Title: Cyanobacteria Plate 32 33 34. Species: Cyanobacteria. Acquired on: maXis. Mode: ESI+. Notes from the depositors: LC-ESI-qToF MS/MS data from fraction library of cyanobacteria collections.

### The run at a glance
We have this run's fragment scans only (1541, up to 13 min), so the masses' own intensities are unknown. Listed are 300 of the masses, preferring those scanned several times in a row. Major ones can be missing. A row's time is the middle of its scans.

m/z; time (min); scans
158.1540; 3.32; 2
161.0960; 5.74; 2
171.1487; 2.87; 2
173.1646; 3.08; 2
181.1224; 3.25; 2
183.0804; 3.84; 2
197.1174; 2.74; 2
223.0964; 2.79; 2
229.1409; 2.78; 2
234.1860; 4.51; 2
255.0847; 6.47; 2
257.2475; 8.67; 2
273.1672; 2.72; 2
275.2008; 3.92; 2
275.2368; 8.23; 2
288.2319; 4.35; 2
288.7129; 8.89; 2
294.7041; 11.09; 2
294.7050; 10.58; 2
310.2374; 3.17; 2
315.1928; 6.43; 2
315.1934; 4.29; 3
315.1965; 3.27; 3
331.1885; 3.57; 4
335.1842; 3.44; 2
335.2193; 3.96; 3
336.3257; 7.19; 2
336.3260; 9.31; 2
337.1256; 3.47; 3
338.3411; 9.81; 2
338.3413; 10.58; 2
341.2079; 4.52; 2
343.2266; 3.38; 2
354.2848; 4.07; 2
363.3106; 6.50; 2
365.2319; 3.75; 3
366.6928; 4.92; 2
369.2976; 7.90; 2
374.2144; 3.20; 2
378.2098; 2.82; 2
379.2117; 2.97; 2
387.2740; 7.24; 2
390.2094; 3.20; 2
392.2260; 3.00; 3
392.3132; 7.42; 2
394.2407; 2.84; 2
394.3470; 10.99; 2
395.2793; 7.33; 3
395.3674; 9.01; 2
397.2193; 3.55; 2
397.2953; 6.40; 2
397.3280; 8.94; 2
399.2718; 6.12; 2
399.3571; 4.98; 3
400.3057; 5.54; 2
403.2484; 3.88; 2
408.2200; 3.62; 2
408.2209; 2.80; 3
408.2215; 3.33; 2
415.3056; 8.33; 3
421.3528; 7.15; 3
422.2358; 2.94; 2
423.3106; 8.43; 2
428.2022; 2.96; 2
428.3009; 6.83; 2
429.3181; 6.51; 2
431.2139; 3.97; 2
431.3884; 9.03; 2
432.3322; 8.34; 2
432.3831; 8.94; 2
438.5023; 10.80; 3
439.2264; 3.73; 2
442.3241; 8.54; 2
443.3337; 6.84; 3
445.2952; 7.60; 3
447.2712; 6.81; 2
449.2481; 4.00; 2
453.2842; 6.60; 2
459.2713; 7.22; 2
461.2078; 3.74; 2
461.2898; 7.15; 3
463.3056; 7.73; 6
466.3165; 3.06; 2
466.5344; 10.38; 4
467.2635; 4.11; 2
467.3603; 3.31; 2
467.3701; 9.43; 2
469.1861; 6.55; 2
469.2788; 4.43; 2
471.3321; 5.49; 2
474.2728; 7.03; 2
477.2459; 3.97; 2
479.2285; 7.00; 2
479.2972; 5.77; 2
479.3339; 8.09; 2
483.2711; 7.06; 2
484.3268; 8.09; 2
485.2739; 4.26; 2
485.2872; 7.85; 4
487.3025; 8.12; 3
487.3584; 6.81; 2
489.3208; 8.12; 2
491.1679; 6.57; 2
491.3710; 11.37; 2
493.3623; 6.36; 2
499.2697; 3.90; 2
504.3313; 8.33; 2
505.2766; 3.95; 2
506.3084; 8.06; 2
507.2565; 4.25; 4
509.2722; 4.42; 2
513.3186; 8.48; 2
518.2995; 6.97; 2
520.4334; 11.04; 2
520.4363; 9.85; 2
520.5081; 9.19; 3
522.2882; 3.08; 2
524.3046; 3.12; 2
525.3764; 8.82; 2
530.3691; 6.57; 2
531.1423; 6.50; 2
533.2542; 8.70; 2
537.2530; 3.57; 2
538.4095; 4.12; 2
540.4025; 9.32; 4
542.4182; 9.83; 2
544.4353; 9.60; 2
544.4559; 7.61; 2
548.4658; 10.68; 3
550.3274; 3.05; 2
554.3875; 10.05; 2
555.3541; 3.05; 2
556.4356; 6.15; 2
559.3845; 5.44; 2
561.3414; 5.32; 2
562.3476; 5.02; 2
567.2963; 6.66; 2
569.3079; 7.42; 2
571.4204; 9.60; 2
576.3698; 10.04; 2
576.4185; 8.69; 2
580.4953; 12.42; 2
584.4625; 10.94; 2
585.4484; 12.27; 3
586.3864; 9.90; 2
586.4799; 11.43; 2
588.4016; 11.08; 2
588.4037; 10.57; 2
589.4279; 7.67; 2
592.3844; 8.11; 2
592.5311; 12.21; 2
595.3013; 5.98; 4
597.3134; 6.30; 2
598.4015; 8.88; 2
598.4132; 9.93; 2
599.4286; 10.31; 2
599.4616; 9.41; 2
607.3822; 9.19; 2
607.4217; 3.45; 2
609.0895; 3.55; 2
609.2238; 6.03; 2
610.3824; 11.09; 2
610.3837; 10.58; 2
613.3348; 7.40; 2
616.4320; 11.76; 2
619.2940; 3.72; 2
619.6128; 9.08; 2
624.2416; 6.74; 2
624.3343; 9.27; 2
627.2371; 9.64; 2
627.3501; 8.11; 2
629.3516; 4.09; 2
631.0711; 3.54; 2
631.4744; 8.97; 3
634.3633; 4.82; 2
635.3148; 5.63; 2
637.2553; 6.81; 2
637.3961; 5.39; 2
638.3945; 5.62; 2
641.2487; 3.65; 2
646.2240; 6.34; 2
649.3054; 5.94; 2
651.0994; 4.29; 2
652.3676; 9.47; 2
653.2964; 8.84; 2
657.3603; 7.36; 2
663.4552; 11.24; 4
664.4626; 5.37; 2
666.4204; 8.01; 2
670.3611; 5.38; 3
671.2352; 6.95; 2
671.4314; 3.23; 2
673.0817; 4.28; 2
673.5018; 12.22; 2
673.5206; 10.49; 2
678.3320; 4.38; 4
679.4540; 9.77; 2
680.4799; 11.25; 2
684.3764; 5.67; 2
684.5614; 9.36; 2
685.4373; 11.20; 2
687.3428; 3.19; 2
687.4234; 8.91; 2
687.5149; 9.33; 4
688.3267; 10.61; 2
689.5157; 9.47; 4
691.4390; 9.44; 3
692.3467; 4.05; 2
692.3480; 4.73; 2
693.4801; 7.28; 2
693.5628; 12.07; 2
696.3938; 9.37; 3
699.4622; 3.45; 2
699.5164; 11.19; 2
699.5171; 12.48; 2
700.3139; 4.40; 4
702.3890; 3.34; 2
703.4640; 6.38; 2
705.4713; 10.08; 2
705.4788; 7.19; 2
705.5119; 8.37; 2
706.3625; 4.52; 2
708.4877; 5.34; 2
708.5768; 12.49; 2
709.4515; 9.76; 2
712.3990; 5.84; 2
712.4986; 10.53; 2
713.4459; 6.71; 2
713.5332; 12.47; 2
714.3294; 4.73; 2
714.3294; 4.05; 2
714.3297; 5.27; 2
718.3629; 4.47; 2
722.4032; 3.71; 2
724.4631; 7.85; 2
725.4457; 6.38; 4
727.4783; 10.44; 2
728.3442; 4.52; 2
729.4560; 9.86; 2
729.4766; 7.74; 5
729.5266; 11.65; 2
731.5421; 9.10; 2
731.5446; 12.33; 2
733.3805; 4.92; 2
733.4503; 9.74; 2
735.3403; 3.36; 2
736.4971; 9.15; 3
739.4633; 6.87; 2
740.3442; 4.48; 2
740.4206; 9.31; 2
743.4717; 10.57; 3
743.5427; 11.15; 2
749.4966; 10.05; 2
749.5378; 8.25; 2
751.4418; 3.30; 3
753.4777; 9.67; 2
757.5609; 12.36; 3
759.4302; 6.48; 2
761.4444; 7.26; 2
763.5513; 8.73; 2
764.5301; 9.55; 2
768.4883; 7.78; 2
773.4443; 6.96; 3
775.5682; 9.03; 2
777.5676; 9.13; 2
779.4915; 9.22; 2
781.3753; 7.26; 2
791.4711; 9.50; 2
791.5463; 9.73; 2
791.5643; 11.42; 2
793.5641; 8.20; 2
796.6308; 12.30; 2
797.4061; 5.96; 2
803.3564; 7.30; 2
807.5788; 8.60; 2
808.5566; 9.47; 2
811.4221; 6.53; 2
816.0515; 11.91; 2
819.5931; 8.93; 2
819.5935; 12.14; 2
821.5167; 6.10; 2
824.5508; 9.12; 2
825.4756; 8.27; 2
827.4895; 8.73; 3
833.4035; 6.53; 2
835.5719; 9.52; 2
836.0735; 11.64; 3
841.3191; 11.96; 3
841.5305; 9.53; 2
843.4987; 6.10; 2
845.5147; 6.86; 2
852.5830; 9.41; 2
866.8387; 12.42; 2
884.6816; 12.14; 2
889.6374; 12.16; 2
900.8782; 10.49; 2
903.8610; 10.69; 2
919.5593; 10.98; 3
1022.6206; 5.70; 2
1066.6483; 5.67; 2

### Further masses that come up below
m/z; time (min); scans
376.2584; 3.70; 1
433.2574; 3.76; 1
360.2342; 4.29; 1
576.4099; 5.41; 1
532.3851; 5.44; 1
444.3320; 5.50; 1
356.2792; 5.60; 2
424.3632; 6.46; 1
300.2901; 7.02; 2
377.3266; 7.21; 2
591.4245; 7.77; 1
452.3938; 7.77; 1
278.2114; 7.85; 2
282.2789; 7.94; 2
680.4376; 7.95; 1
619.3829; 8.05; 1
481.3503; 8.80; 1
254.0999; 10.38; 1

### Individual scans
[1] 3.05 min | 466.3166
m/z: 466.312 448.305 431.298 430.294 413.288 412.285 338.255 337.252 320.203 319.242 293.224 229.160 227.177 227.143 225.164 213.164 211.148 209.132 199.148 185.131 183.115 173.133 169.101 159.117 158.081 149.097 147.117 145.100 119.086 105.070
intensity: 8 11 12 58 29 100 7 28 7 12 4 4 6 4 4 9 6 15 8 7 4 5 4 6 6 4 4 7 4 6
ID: Putatively glycocholic acid (C26H43NO6, [M+H]+): C12C(O)CC3CC(O)CCC3(C)C1CC(O)C1(C)C(C(C)CCC(=O)NCC(=O)O)CCC21. Compound class: Steroids and steroid derivatives.

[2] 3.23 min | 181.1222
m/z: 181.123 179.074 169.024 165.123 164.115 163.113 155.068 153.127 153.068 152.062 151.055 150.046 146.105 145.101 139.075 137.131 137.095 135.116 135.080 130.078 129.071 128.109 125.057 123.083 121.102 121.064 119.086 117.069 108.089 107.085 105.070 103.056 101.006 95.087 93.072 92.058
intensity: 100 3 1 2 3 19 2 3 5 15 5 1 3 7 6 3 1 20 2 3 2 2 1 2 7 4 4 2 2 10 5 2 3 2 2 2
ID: Neutral losses: 2 H2O to 145.101, C3H6 to 139.075, CH2O2 to 135.116, C2H4O2 to 121.102. Likely Dihydroactinidiolide, CC1(C)CCCC2(C)OC(=O)C=C12 (C11H16O2, [M+H]+). Confidence 0.71.
Ranked candidates for C11H16O2 [M+H]+: Dihydroactinidiolide, CC1(C)CCCC2(C)OC(=O)C=C12: 71%; 3,6,6-trimethyl-4,5,7,7a-tetrahydro-1-benzofuran-2-one, CC1=C2CCC(C)(C)CC2OC1=O: 6%; 3,4-dimethyl-1-oxaspiro[4.5]dec-3-en-2-one, CC1=C(C)C2(CCCCC2)OC1=O: 5%; something else: 18%

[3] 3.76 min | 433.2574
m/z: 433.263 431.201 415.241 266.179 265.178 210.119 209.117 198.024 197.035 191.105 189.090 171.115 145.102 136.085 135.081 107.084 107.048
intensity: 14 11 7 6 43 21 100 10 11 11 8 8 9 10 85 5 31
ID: [M+H]+ of C25H36O6; best candidate, uncertain: CCCCOCC(O)COc1ccc(C(C)(C)c2ccc(OCC(O)CO)cc2)cc1. Confidence 0.51. Class: Benzene and substituted derivatives.
Ranked candidates for C25H36O6 [M+H]+: CCCCOCC(O)COc1ccc(C(C)(C)c2ccc(OCC(O)CO)cc2)cc1: 51%; CC(C)COCC(O)COc1ccc(C(C)(C)c2ccc(OCC(O)CO)cc2)cc1 (in silico): 3%; something else: 46%

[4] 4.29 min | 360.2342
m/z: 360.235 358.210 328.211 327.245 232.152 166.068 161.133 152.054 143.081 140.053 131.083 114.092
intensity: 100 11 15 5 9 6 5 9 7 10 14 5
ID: Tentatively Curacin D, C=CCC(CCC=CC=CCCC=CC1CSC(C2CC2C)=N1)OC or a related isomer (C22H33NOS, [M+H]+).

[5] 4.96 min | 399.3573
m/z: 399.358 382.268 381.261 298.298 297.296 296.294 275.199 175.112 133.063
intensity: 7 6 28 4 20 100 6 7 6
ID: Likely pendecamaine, CCCCCCCCCCCCCCCC(=O)NCCC[N+](C)(C)CC(=O)[O-] or a close isomer (C23H46N2O3, [M+H]+). Confidence 0.77. Class: Carboxylic acids and derivatives.

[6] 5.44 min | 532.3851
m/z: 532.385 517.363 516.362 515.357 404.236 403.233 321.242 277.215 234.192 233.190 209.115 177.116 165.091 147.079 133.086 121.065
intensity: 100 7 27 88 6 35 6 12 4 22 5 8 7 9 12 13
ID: Neutral losses: NH3 to 515.357. Likely CC(C)(C)CC(C)(C)c1ccc(OCCOCCOCCOCCOCCOCCOCCO)cc1 (C28H50O8, [M+NH4]+). Confidence 0.75.
Ranked candidates for C28H50O8 [M+NH4]+: CC(C)(C)CC(C)(C)c1ccc(OCCOCCOCCOCCOCCOCCOCCO)cc1: 75%; CCCCCC(C)(C)c1ccc(OCCOCCOCCOCCOCCOCCOCCO)cc1: 4%; something else: 21%

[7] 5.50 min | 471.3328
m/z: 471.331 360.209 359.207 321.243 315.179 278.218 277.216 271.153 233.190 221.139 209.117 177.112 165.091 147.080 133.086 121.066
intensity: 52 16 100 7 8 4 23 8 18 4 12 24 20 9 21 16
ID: [M+H]+ of C26H46O7; best candidate, uncertain: CC(C)(C)CC(C)(C)c1ccc(OCCOCCOCCOCCOCCOCCO)cc1. Confidence 0.60.
Ranked candidates for C26H46O7 [M+H]+: CC(C)(C)CC(C)(C)c1ccc(OCCOCCOCCOCCOCCOCCO)cc1: 60%; something else: 40%

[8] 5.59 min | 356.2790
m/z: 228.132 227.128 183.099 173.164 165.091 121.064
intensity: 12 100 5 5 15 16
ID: Likely CC(C)(C)CC(C)(C)c1ccc(OCCOCCOCCO)cc1 (C20H34O4, [M+NH4]+). Confidence 0.71. Class: Benzene and substituted derivatives. This scan alone may not settle the call.
Ranked candidates for C20H34O4 [M+NH4]+: CC(C)(C)CC(C)(C)c1ccc(OCCOCCOCCO)cc1: 71%; something else: 29%

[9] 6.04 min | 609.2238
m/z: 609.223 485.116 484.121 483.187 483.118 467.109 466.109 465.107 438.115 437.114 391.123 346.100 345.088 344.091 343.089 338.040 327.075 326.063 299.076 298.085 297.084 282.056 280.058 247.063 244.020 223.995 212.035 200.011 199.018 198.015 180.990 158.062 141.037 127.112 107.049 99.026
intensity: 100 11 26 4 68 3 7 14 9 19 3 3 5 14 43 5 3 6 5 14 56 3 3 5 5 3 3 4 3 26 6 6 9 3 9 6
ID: Tentatively CCCCCCCC(=O)SCCC=CC1CC(=O)NCc2nc(cs2)C2=NC(CS2)C(=O)NC(C(C)C)C(=O)O1 or a related isomer (C28H40N4O5S3, [M+H]+). Confidence 0.51. Class: Peptidomimetics.
Ranked candidates for C28H40N4O5S3 [M+H]+: CCCCCCCC(=O)SCCC=CC1CC(=O)NCc2nc(cs2)C2=NC(CS2)C(=O)NC(C(C)C)C(=O)O1: 31%; CCCCCCCC(=O)SCC=CC1CC(=O)NCc2nc(cs2)C2=NC(C)(CS2)C(=O)NC(C(C)C)C(=O)O1: 5%; something else: 64%

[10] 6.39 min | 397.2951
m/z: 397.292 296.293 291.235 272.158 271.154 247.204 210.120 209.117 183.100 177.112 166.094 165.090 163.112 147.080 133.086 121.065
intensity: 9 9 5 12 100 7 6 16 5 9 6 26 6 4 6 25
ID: Tentatively CCCCCCC(C)(C)c1ccc(OCCOCCOCCOCCO)cc1 or a related isomer (C23H40O5, [M+H]+). Confidence 0.51.
Ranked candidates for C23H40O5 [M+H]+: CCCCCCC(C)(C)c1ccc(OCCOCCOCCOCCO)cc1: 38%; CCCC(C)(CC(C)C)c1ccc(OCCOCCOCCOCCO)cc1: 5%; CCC(C)CCC(CC)c1ccc(OCCOCCOCCOCCO)cc1: 4%; something else: 53%

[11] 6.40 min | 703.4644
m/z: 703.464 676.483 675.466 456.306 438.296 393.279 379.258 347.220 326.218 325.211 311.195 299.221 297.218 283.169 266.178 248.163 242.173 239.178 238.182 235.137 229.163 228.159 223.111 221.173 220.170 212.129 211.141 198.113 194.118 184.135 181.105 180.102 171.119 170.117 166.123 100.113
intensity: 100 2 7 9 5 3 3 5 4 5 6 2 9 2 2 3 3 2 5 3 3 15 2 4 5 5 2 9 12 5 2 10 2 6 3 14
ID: Neutral losses: CO to 675.466. Tentatively C#CCCCC1OC(=O)C(C(C)CC)N(C)C(=O)C2CCCN2C(=O)C(C(C)C)OC(=O)C(C(C)CC)N(C)C(=O)C(C(C)C)NC(=O)C1C or a related isomer (C38H62N4O8, [M+H]+). Confidence 0.52. Class: Peptidomimetics.

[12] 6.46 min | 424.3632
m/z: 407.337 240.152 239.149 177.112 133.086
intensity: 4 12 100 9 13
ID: Likely Laureth-5, CCCCCCCCCCCCOCCOCCOCCOCCOCCO or a close isomer (C22H46O6, [M+NH4]+). Confidence 0.74. Class: Organooxygen compounds.
Ranked candidates for C22H46O6 [M+NH4]+: Laureth-5, CCCCCCCCCCCCOCCOCCOCCOCCOCCO: 42%; CCCCCCCCCCC(C)OCCOCCOCCOCCOCCO: 19%; something else: 39%

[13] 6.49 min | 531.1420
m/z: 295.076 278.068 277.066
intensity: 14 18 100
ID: Likely 2-Isopropylthioxanthone, CC(C)c1ccc2sc3ccccc3c(=O)c2c1 (C16H14OS, [2M+Na]+). This ion alone may not settle the call. Confidence 0.75.

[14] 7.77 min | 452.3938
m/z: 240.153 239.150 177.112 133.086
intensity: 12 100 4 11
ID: Tentatively CCCCCCCCCCCCCCOCCOCCOCCOCCOCCO or a related isomer (C24H50O6, [M+NH4]+). Confidence 0.50. Class: Organooxygen compounds.
Ranked candidates for C24H50O6 [M+NH4]+: CCCCCCCCCCCCCCOCCOCCOCCOCCOCCO: 43%; CCCCCCCCCCCCC(C)OCCOCCOCCOCCOCCO (in silico): 5%; something else: 52%

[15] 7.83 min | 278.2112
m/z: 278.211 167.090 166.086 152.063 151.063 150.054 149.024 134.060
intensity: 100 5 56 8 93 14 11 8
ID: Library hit: 2-Ethylhexyl 4-(dimethylamino)benzoate; C17H27NO2; [M+H]+; CCCCC(CC)COC(=O)c1ccc(N(C)C)cc1. Class: Benzene and substituted derivatives.

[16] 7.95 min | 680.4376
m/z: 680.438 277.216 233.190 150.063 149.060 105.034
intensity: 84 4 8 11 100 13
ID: [M+NH4]+ of C37H58O10; best candidate, uncertain: CCCCCCCCc1ccc(OCCOCCOCCOCCOCCOCCOCCOCCOC(=O)c2ccccc2)cc1. Confidence 0.68.
Ranked candidates for C37H58O10 [M+NH4]+: CCCCCCCCc1ccc(OCCOCCOCCOCCOCCOCCOCCOCCOC(=O)c2ccccc2)cc1: 68%; something else: 32%

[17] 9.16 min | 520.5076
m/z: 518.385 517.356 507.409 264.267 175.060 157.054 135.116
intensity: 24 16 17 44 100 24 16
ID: Fragments are those of a ceramide. Mass fits Cer 18:1;O2/16:0, C34H67NO3, as [M+H-H2O]+.

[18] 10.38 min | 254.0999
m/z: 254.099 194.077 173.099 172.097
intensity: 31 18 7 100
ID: Tentatively 2-[acetyl(2-acetyloxyethyl)amino]ethyl acetate, CC(=O)OCCN(CCOC(C)=O)C(C)=O or a related isomer (C10H17NO5, [M+Na]+). Confidence 0.51.
Ranked candidates for C10H17NO5 [M+Na]+: 2-[acetyl(2-acetyloxyethyl)amino]ethyl acetate, CC(=O)OCCN(CCOC(C)=O)C(C)=O: 28%; something else: 72%

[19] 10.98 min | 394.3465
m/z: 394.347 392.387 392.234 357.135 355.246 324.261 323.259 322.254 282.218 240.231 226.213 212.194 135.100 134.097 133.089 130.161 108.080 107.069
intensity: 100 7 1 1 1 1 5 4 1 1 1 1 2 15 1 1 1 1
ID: Likely DODPA, CC(C)(C)CC(C)(C)c1ccc(Nc2ccc(C(C)(C)CC(C)(C)C)cc2)cc1 (C28H43N, [M+H]+). Confidence 0.76. Class: Benzene and substituted derivatives. This scan alone may not settle the call.
Ranked candidates for C28H43N [M+H]+: DODPA, CC(C)(C)CC(C)(C)c1ccc(Nc2ccc(C(C)(C)CC(C)(C)C)cc2)cc1: 76%; CCC(C)CC(C)(C)c1ccc(Nc2ccc(C(C)(C)CC(C)(C)C)cc2)cc1: 7%; something else: 17%

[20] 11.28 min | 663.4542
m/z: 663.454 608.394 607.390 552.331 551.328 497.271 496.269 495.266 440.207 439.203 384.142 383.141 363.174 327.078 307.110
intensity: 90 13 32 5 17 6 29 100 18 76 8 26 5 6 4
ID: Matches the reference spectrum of Tris(2,4-di-tert-butylphenyl)phosphate. Formula C42H63O4P, ion [M+H]+, structure O(c1ccc(C(C)(C)C)cc1C(C)(C)C)P(=O)(Oc1ccc(C(C)(C)C)cc1C(C)(C)C)Oc1ccc(C(C)(C)C)cc1C(C)(C)C. (Organic phosphoric acids and derivatives)

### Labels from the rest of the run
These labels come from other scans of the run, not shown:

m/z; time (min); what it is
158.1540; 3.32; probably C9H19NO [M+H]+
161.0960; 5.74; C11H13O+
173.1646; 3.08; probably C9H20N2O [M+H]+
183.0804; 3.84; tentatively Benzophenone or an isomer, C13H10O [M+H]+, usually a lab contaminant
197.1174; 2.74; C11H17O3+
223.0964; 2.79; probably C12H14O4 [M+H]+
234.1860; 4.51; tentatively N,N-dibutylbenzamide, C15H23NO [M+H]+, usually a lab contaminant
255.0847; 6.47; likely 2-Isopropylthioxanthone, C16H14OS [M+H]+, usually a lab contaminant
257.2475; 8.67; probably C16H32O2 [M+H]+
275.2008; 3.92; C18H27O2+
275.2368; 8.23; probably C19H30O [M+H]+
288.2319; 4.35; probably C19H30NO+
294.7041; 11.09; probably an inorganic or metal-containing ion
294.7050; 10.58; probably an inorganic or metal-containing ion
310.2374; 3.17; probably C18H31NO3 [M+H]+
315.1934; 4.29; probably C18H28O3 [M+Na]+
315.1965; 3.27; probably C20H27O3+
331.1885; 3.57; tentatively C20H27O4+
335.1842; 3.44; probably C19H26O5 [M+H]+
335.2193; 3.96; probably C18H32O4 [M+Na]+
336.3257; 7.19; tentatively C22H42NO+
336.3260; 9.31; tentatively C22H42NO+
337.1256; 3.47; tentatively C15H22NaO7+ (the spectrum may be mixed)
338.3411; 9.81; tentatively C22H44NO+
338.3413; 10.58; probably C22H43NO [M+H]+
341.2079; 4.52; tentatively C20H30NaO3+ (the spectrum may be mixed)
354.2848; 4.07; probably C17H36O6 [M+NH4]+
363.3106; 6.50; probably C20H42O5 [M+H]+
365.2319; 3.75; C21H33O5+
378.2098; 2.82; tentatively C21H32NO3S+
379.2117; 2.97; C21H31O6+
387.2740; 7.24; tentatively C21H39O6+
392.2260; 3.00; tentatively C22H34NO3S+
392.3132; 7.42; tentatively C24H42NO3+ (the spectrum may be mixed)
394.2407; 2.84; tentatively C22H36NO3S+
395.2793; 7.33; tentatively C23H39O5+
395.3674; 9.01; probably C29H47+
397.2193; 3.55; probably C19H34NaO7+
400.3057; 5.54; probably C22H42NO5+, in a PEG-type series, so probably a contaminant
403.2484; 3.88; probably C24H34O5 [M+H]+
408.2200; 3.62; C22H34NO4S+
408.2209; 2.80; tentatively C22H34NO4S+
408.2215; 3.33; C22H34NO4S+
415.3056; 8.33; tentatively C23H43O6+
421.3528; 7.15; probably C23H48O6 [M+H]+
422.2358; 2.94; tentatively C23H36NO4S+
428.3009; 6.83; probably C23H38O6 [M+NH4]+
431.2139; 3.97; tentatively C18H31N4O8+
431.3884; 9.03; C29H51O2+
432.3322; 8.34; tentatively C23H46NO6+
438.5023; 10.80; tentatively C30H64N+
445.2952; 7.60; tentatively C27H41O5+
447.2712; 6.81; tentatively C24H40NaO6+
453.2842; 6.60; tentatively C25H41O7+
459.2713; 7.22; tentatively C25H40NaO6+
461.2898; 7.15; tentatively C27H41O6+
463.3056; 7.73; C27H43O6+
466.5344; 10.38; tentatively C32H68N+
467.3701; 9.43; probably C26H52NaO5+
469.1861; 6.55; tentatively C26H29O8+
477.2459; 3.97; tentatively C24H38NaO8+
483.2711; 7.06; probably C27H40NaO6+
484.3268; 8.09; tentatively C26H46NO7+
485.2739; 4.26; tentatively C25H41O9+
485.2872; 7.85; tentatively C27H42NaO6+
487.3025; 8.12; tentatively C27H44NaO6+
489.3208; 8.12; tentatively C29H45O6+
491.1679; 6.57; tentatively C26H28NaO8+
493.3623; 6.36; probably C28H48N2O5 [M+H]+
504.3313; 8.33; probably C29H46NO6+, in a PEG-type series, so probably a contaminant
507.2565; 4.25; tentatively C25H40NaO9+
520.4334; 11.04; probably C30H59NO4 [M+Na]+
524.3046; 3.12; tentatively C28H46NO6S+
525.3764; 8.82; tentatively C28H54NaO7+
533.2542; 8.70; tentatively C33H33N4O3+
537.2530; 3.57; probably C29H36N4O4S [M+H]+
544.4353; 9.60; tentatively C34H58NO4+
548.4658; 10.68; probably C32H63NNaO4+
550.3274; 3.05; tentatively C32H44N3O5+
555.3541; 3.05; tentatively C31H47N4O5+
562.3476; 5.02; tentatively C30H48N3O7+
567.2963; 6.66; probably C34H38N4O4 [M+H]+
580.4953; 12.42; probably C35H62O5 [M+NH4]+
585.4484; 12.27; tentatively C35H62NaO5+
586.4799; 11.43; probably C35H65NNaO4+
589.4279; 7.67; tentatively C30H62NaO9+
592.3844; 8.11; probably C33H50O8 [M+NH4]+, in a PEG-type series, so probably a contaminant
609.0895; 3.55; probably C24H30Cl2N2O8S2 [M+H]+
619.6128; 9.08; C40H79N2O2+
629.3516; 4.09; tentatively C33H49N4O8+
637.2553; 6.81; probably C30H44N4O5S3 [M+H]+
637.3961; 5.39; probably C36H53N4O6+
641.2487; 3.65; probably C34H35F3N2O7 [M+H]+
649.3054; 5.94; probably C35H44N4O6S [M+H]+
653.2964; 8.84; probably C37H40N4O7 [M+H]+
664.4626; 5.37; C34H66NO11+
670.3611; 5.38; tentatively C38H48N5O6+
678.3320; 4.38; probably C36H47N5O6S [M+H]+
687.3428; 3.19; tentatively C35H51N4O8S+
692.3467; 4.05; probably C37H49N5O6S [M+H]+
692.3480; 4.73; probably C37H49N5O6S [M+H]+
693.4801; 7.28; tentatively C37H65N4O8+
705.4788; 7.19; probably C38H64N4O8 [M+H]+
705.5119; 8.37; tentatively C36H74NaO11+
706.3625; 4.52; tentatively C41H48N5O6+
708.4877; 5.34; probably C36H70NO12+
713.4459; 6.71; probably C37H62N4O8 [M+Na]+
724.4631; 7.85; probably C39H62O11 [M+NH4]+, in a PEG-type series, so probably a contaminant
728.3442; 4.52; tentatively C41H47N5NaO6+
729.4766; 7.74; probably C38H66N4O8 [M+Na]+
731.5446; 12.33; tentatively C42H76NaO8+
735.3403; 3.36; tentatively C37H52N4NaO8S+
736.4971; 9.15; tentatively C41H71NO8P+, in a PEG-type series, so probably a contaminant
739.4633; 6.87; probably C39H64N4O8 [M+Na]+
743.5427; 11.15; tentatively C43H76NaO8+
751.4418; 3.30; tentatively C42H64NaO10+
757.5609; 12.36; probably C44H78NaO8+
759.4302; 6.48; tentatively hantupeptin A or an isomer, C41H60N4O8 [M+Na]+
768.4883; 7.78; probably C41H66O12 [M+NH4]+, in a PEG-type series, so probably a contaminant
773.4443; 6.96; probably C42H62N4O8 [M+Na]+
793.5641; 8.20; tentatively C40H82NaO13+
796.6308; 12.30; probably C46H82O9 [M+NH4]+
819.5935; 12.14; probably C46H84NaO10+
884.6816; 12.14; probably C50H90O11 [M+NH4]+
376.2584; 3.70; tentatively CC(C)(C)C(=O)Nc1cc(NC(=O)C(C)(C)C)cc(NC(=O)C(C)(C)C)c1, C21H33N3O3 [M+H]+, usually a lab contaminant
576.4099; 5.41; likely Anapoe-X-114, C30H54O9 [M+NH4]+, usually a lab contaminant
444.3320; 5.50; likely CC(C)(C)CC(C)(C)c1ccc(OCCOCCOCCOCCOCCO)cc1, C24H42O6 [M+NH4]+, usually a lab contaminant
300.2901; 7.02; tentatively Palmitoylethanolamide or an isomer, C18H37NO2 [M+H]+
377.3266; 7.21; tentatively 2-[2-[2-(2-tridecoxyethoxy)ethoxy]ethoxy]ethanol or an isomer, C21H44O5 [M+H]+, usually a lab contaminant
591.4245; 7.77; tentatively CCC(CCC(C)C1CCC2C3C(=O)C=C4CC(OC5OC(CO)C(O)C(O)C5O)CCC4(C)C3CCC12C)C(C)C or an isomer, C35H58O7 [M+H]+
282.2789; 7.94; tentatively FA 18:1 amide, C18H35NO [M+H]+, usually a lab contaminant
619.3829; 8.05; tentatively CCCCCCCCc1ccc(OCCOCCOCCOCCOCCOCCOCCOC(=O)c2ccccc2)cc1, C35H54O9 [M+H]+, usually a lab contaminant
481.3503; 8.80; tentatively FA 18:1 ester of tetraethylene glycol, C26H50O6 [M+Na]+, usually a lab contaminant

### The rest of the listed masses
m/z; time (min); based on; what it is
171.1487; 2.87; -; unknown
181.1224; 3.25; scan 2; likely Dihydroactinidiolide, C11H16O2 [M+H]+
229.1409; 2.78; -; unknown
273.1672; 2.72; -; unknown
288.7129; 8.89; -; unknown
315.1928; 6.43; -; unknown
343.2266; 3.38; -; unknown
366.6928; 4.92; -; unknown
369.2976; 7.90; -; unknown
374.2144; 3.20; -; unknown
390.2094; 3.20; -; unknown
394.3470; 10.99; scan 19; likely DODPA, C28H43N [M+H]+, usually a lab contaminant
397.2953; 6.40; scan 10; tentatively CCCCCCC(C)(C)c1ccc(OCCOCCOCCOCCO)cc1 or an isomer, C23H40O5 [M+H]+, usually a lab contaminant
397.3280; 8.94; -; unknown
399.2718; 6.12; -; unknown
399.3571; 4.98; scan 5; likely pendecamaine or an isomer, C23H46N2O3 [M+H]+, usually a lab contaminant
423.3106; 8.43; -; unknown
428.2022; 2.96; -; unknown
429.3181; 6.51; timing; probably [M+Na]+ of the molecule that gives 424.3632 (likely Laureth-5 or an isomer), usually a lab contaminant
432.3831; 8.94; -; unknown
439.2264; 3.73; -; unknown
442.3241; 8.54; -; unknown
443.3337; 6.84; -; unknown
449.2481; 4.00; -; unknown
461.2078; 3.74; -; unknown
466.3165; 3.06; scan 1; putatively glycocholic acid, C26H43NO6 [M+H]+
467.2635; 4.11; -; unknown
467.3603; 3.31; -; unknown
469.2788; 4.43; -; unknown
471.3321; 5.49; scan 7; tentatively CC(C)(C)CC(C)(C)c1ccc(OCCOCCOCCOCCOCCOCCO)cc1, C26H46O7 [M+H]+, usually a lab contaminant
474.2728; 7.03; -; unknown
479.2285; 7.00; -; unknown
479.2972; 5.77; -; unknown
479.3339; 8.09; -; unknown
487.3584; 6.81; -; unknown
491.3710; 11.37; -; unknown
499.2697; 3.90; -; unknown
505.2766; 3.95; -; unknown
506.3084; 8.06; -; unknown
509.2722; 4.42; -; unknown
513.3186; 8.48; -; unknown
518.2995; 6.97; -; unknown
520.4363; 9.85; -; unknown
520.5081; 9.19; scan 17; Cer 18:1;O2/16:0, C34H67NO3 [M+H-H2O]+
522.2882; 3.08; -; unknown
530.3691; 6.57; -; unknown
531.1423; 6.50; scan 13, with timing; probably [2M+Na]+ of the molecule that gives 255.0847 (likely 2-Isopropylthioxanthone), usually a lab contaminant
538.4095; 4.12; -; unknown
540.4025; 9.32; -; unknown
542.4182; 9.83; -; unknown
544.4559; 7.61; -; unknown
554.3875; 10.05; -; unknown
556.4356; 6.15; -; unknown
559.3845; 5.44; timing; probably [M+H]+ of the molecule that gives 576.4099 (likely Anapoe-X-114), usually a lab contaminant
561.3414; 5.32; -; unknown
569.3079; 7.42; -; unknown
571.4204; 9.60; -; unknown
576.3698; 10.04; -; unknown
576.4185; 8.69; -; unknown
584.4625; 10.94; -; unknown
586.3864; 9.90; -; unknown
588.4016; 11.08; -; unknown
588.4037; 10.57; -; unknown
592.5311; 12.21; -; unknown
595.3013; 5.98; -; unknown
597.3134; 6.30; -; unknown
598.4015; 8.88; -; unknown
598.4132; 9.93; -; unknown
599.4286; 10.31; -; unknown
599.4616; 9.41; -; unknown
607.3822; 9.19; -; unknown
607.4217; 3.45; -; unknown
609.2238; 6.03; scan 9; tentatively CCCCCCCC(=O)SCCC=CC1CC(=O)NCc2nc(cs2)C2=NC(CS2)C(=O)NC(C(C)C)C(=O)O1 or an isomer, C28H40N4O5S3 [M+H]+
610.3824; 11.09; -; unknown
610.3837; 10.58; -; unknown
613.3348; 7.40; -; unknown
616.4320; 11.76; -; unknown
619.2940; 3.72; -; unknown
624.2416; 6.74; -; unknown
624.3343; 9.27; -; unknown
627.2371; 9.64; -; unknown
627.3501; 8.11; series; probably a PEG-type polymer or detergent, one of a series with steps of C2H4O
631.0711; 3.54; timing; probably [M+Na]+ of the molecule that gives 609.0895 (C24H30Cl2N2O8S2)
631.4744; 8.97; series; probably a PEG-type polymer or detergent, one of a series with steps of C2H4O
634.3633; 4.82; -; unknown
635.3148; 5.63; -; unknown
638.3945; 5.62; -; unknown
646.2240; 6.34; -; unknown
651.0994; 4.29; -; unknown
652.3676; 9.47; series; probably a PEG-type polymer or detergent, one of a series with steps of C2H4O
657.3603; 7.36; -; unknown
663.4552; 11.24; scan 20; putatively Tris(2,4-di-tert-butylphenyl)phosphate, C42H63O4P [M+H]+, usually a lab contaminant
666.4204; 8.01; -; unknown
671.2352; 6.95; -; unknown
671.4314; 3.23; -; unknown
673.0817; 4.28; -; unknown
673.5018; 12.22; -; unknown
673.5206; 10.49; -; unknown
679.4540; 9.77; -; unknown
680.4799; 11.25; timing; probably [M+NH4]+ of the molecule that gives 663.4552 (putatively Tris(2,4-di-tert-butylphenyl)phosphate), usually a lab contaminant
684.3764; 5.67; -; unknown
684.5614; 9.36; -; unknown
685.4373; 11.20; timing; probably [M+Na]+ of the molecule that gives 663.4552 (putatively Tris(2,4-di-tert-butylphenyl)phosphate), usually a lab contaminant
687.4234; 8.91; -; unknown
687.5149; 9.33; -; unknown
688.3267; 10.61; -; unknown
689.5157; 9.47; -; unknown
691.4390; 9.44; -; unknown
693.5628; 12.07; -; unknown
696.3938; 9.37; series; probably a PEG-type polymer or detergent, one of a series with steps of C2H4O
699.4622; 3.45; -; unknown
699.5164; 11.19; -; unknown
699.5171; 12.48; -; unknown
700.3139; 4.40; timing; probably [M+Na]+ of the molecule that gives 678.3320 (C36H47N5O6S)
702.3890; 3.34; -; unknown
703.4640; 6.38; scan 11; tentatively C#CCCCC1OC(=O)C(C(C)CC)N(C)C(=O)C2CCCN2C(=O)C(C(C)C)OC(=O)C(C(C)CC)N(C)C(=O)C(C(C)C)NC(=O)C1C or an isomer, C38H62N4O8 [M+H]+
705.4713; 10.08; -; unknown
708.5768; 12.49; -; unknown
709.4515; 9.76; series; probably a PEG-type polymer or detergent, one of a series with steps of C2H4O
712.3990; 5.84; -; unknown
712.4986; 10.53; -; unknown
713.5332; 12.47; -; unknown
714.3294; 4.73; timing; probably [M+Na]+ of the molecule that gives 692.3480 (C37H49N5O6S)
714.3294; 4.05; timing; probably [M+Na]+ of the molecule that gives 692.3467 (C37H49N5O6S)
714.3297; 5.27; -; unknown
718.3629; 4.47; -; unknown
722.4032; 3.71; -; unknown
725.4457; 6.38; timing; probably [M+Na]+ of the molecule that gives 703.4640 (C38H62N4O8)
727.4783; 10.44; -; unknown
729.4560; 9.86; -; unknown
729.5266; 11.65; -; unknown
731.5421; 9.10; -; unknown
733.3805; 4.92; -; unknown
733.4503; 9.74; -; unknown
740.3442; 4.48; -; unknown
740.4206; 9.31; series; probably a PEG-type polymer or detergent, one of a series with steps of C2H4O
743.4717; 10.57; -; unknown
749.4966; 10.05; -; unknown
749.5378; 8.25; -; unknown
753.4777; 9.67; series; probably a PEG-type polymer or detergent, one of a series with steps of C2H4O
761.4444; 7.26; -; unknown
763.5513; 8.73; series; probably a PEG-type polymer or detergent, one of a series with steps of C2H4O
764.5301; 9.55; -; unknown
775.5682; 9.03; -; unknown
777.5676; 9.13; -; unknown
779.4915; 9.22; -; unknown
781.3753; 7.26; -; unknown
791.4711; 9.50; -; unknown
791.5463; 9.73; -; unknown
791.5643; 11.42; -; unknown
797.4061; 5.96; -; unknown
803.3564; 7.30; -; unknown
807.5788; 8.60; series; probably a PEG-type polymer or detergent, one of a series with steps of C2H4O
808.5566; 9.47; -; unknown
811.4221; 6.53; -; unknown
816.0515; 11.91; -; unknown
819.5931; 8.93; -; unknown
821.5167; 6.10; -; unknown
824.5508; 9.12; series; probably a PEG-type polymer or detergent, one of a series with steps of C2H4O
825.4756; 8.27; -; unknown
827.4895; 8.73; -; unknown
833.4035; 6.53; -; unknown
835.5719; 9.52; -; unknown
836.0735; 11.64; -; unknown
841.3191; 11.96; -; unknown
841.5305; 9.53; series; probably a PEG-type polymer or detergent, one of a series with steps of C2H4O
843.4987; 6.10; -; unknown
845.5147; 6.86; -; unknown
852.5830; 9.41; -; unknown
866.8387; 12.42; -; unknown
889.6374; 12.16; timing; probably [M+Na]+ of the molecule that gives 884.6816 (C50H90O11)
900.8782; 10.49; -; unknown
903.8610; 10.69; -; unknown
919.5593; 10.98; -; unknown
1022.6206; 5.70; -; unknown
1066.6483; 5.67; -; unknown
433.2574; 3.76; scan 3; tentatively CCCCOCC(O)COc1ccc(C(C)(C)c2ccc(OCC(O)CO)cc2)cc1, C25H36O6 [M+H]+
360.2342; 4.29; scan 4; tentatively Curacin D or an isomer, C22H33NOS [M+H]+
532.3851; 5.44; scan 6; likely CC(C)(C)CC(C)(C)c1ccc(OCCOCCOCCOCCOCCOCCOCCO)cc1, C28H50O8 [M+NH4]+, usually a lab contaminant
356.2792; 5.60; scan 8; likely CC(C)(C)CC(C)(C)c1ccc(OCCOCCOCCO)cc1, C20H34O4 [M+NH4]+, usually a lab contaminant
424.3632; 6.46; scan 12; likely Laureth-5 or an isomer, C22H46O6 [M+NH4]+, usually a lab contaminant
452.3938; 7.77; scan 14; tentatively CCCCCCCCCCCCCCOCCOCCOCCOCCOCCO or an isomer, C24H50O6 [M+NH4]+, usually a lab contaminant
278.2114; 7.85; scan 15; putatively 2-Ethylhexyl 4-(dimethylamino)benzoate, C17H27NO2 [M+H]+
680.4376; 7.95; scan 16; tentatively CCCCCCCCc1ccc(OCCOCCOCCOCCOCCOCCOCCOCCOC(=O)c2ccccc2)cc1, C37H58O10 [M+NH4]+, usually a lab contaminant
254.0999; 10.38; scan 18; tentatively 2-[acetyl(2-acetyloxyethyl)amino]ethyl acetate or an isomer, C10H17NO5 [M+Na]+, usually a lab contaminant

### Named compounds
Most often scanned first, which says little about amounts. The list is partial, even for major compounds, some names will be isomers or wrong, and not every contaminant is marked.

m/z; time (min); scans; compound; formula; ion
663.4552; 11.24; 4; putatively Tris(2,4-di-tert-butylphenyl)phosphate, usually a lab contaminant; C42H63O4P; [M+H]+
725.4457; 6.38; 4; tentatively C#CCCCC1OC(=O)C(C(C)CC)N(C)C(=O)C2CCCN2C(=O)C(C(C)C)OC(=O)C(C(C)CC)N(C)C(=O)C(C(C)C)NC(=O)C1C or an isomer; C38H62N4O8; probably [M+Na]+
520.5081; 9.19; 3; Cer 18:1;O2/16:0; C34H67NO3; [M+H-H2O]+
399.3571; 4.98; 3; likely pendecamaine or an isomer, usually a lab contaminant; C23H46N2O3; [M+H]+
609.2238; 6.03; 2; tentatively CCCCCCCC(=O)SCCC=CC1CC(=O)NCc2nc(cs2)C2=NC(CS2)C(=O)NC(C(C)C)C(=O)O1 or an isomer; C28H40N4O5S3; [M+H]+
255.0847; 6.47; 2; likely 2-Isopropylthioxanthone, usually a lab contaminant; C16H14OS; [M+H]+
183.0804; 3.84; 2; tentatively Benzophenone or an isomer, usually a lab contaminant; C13H10O; [M+H]+
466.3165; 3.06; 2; putatively glycocholic acid; C26H43NO6; [M+H]+
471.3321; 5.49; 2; tentatively CC(C)(C)CC(C)(C)c1ccc(OCCOCCOCCOCCOCCOCCO)cc1, usually a lab contaminant; C26H46O7; [M+H]+
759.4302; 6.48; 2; tentatively hantupeptin A or an isomer; C41H60N4O8; [M+Na]+
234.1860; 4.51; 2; tentatively N,N-dibutylbenzamide, usually a lab contaminant; C15H23NO; [M+H]+
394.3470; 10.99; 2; likely DODPA, usually a lab contaminant; C28H43N; [M+H]+
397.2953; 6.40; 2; tentatively CCCCCCC(C)(C)c1ccc(OCCOCCOCCOCCO)cc1 or an isomer, usually a lab contaminant; C23H40O5; [M+H]+
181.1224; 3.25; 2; likely Dihydroactinidiolide; C11H16O2; [M+H]+
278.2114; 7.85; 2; putatively 2-Ethylhexyl 4-(dimethylamino)benzoate; C17H27NO2; [M+H]+
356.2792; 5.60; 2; likely CC(C)(C)CC(C)(C)c1ccc(OCCOCCOCCO)cc1, usually a lab contaminant; C20H34O4; [M+NH4]+
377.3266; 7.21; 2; tentatively 2-[2-[2-(2-tridecoxyethoxy)ethoxy]ethoxy]ethanol or an isomer, usually a lab contaminant; C21H44O5; [M+H]+
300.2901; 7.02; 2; tentatively Palmitoylethanolamide or an isomer; C18H37NO2; [M+H]+
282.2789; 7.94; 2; tentatively FA 18:1 amide, usually a lab contaminant; C18H35NO; [M+H]+
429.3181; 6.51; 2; likely Laureth-5 or an isomer, usually a lab contaminant; C22H46O6; probably [M+Na]+
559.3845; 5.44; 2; likely Anapoe-X-114, usually a lab contaminant; C30H54O9; probably [M+H]+
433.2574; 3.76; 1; tentatively CCCCOCC(O)COc1ccc(C(C)(C)c2ccc(OCC(O)CO)cc2)cc1; C25H36O6; [M+H]+
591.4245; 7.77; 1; tentatively CCC(CCC(C)C1CCC2C3C(=O)C=C4CC(OC5OC(CO)C(O)C(O)C5O)CCC4(C)C3CCC12C)C(C)C or an isomer; C35H58O7; [M+H]+
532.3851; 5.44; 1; likely CC(C)(C)CC(C)(C)c1ccc(OCCOCCOCCOCCOCCOCCOCCO)cc1, usually a lab contaminant; C28H50O8; [M+NH4]+
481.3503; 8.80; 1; tentatively FA 18:1 ester of tetraethylene glycol, usually a lab contaminant; C26H50O6; [M+Na]+
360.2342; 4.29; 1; tentatively Curacin D or an isomer; C22H33NOS; [M+H]+
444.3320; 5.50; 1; likely CC(C)(C)CC(C)(C)c1ccc(OCCOCCOCCOCCOCCO)cc1, usually a lab contaminant; C24H42O6; [M+NH4]+
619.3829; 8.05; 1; tentatively CCCCCCCCc1ccc(OCCOCCOCCOCCOCCOCCOCCOC(=O)c2ccccc2)cc1, usually a lab contaminant; C35H54O9; [M+H]+
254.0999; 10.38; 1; tentatively 2-[acetyl(2-acetyloxyethyl)amino]ethyl acetate or an isomer, usually a lab contaminant; C10H17NO5; [M+Na]+
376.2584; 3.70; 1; tentatively CC(C)(C)C(=O)Nc1cc(NC(=O)C(C)(C)C)cc(NC(=O)C(C)(C)C)c1, usually a lab contaminant; C21H33N3O3; [M+H]+
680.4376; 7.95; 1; tentatively CCCCCCCCc1ccc(OCCOCCOCCOCCOCCOCCOCCOCCOC(=O)c2ccccc2)cc1, usually a lab contaminant; C37H58O10; [M+NH4]+
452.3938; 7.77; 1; tentatively CCCCCCCCCCCCCCOCCOCCOCCOCCOCCO or an isomer, usually a lab contaminant; C24H50O6; [M+NH4]+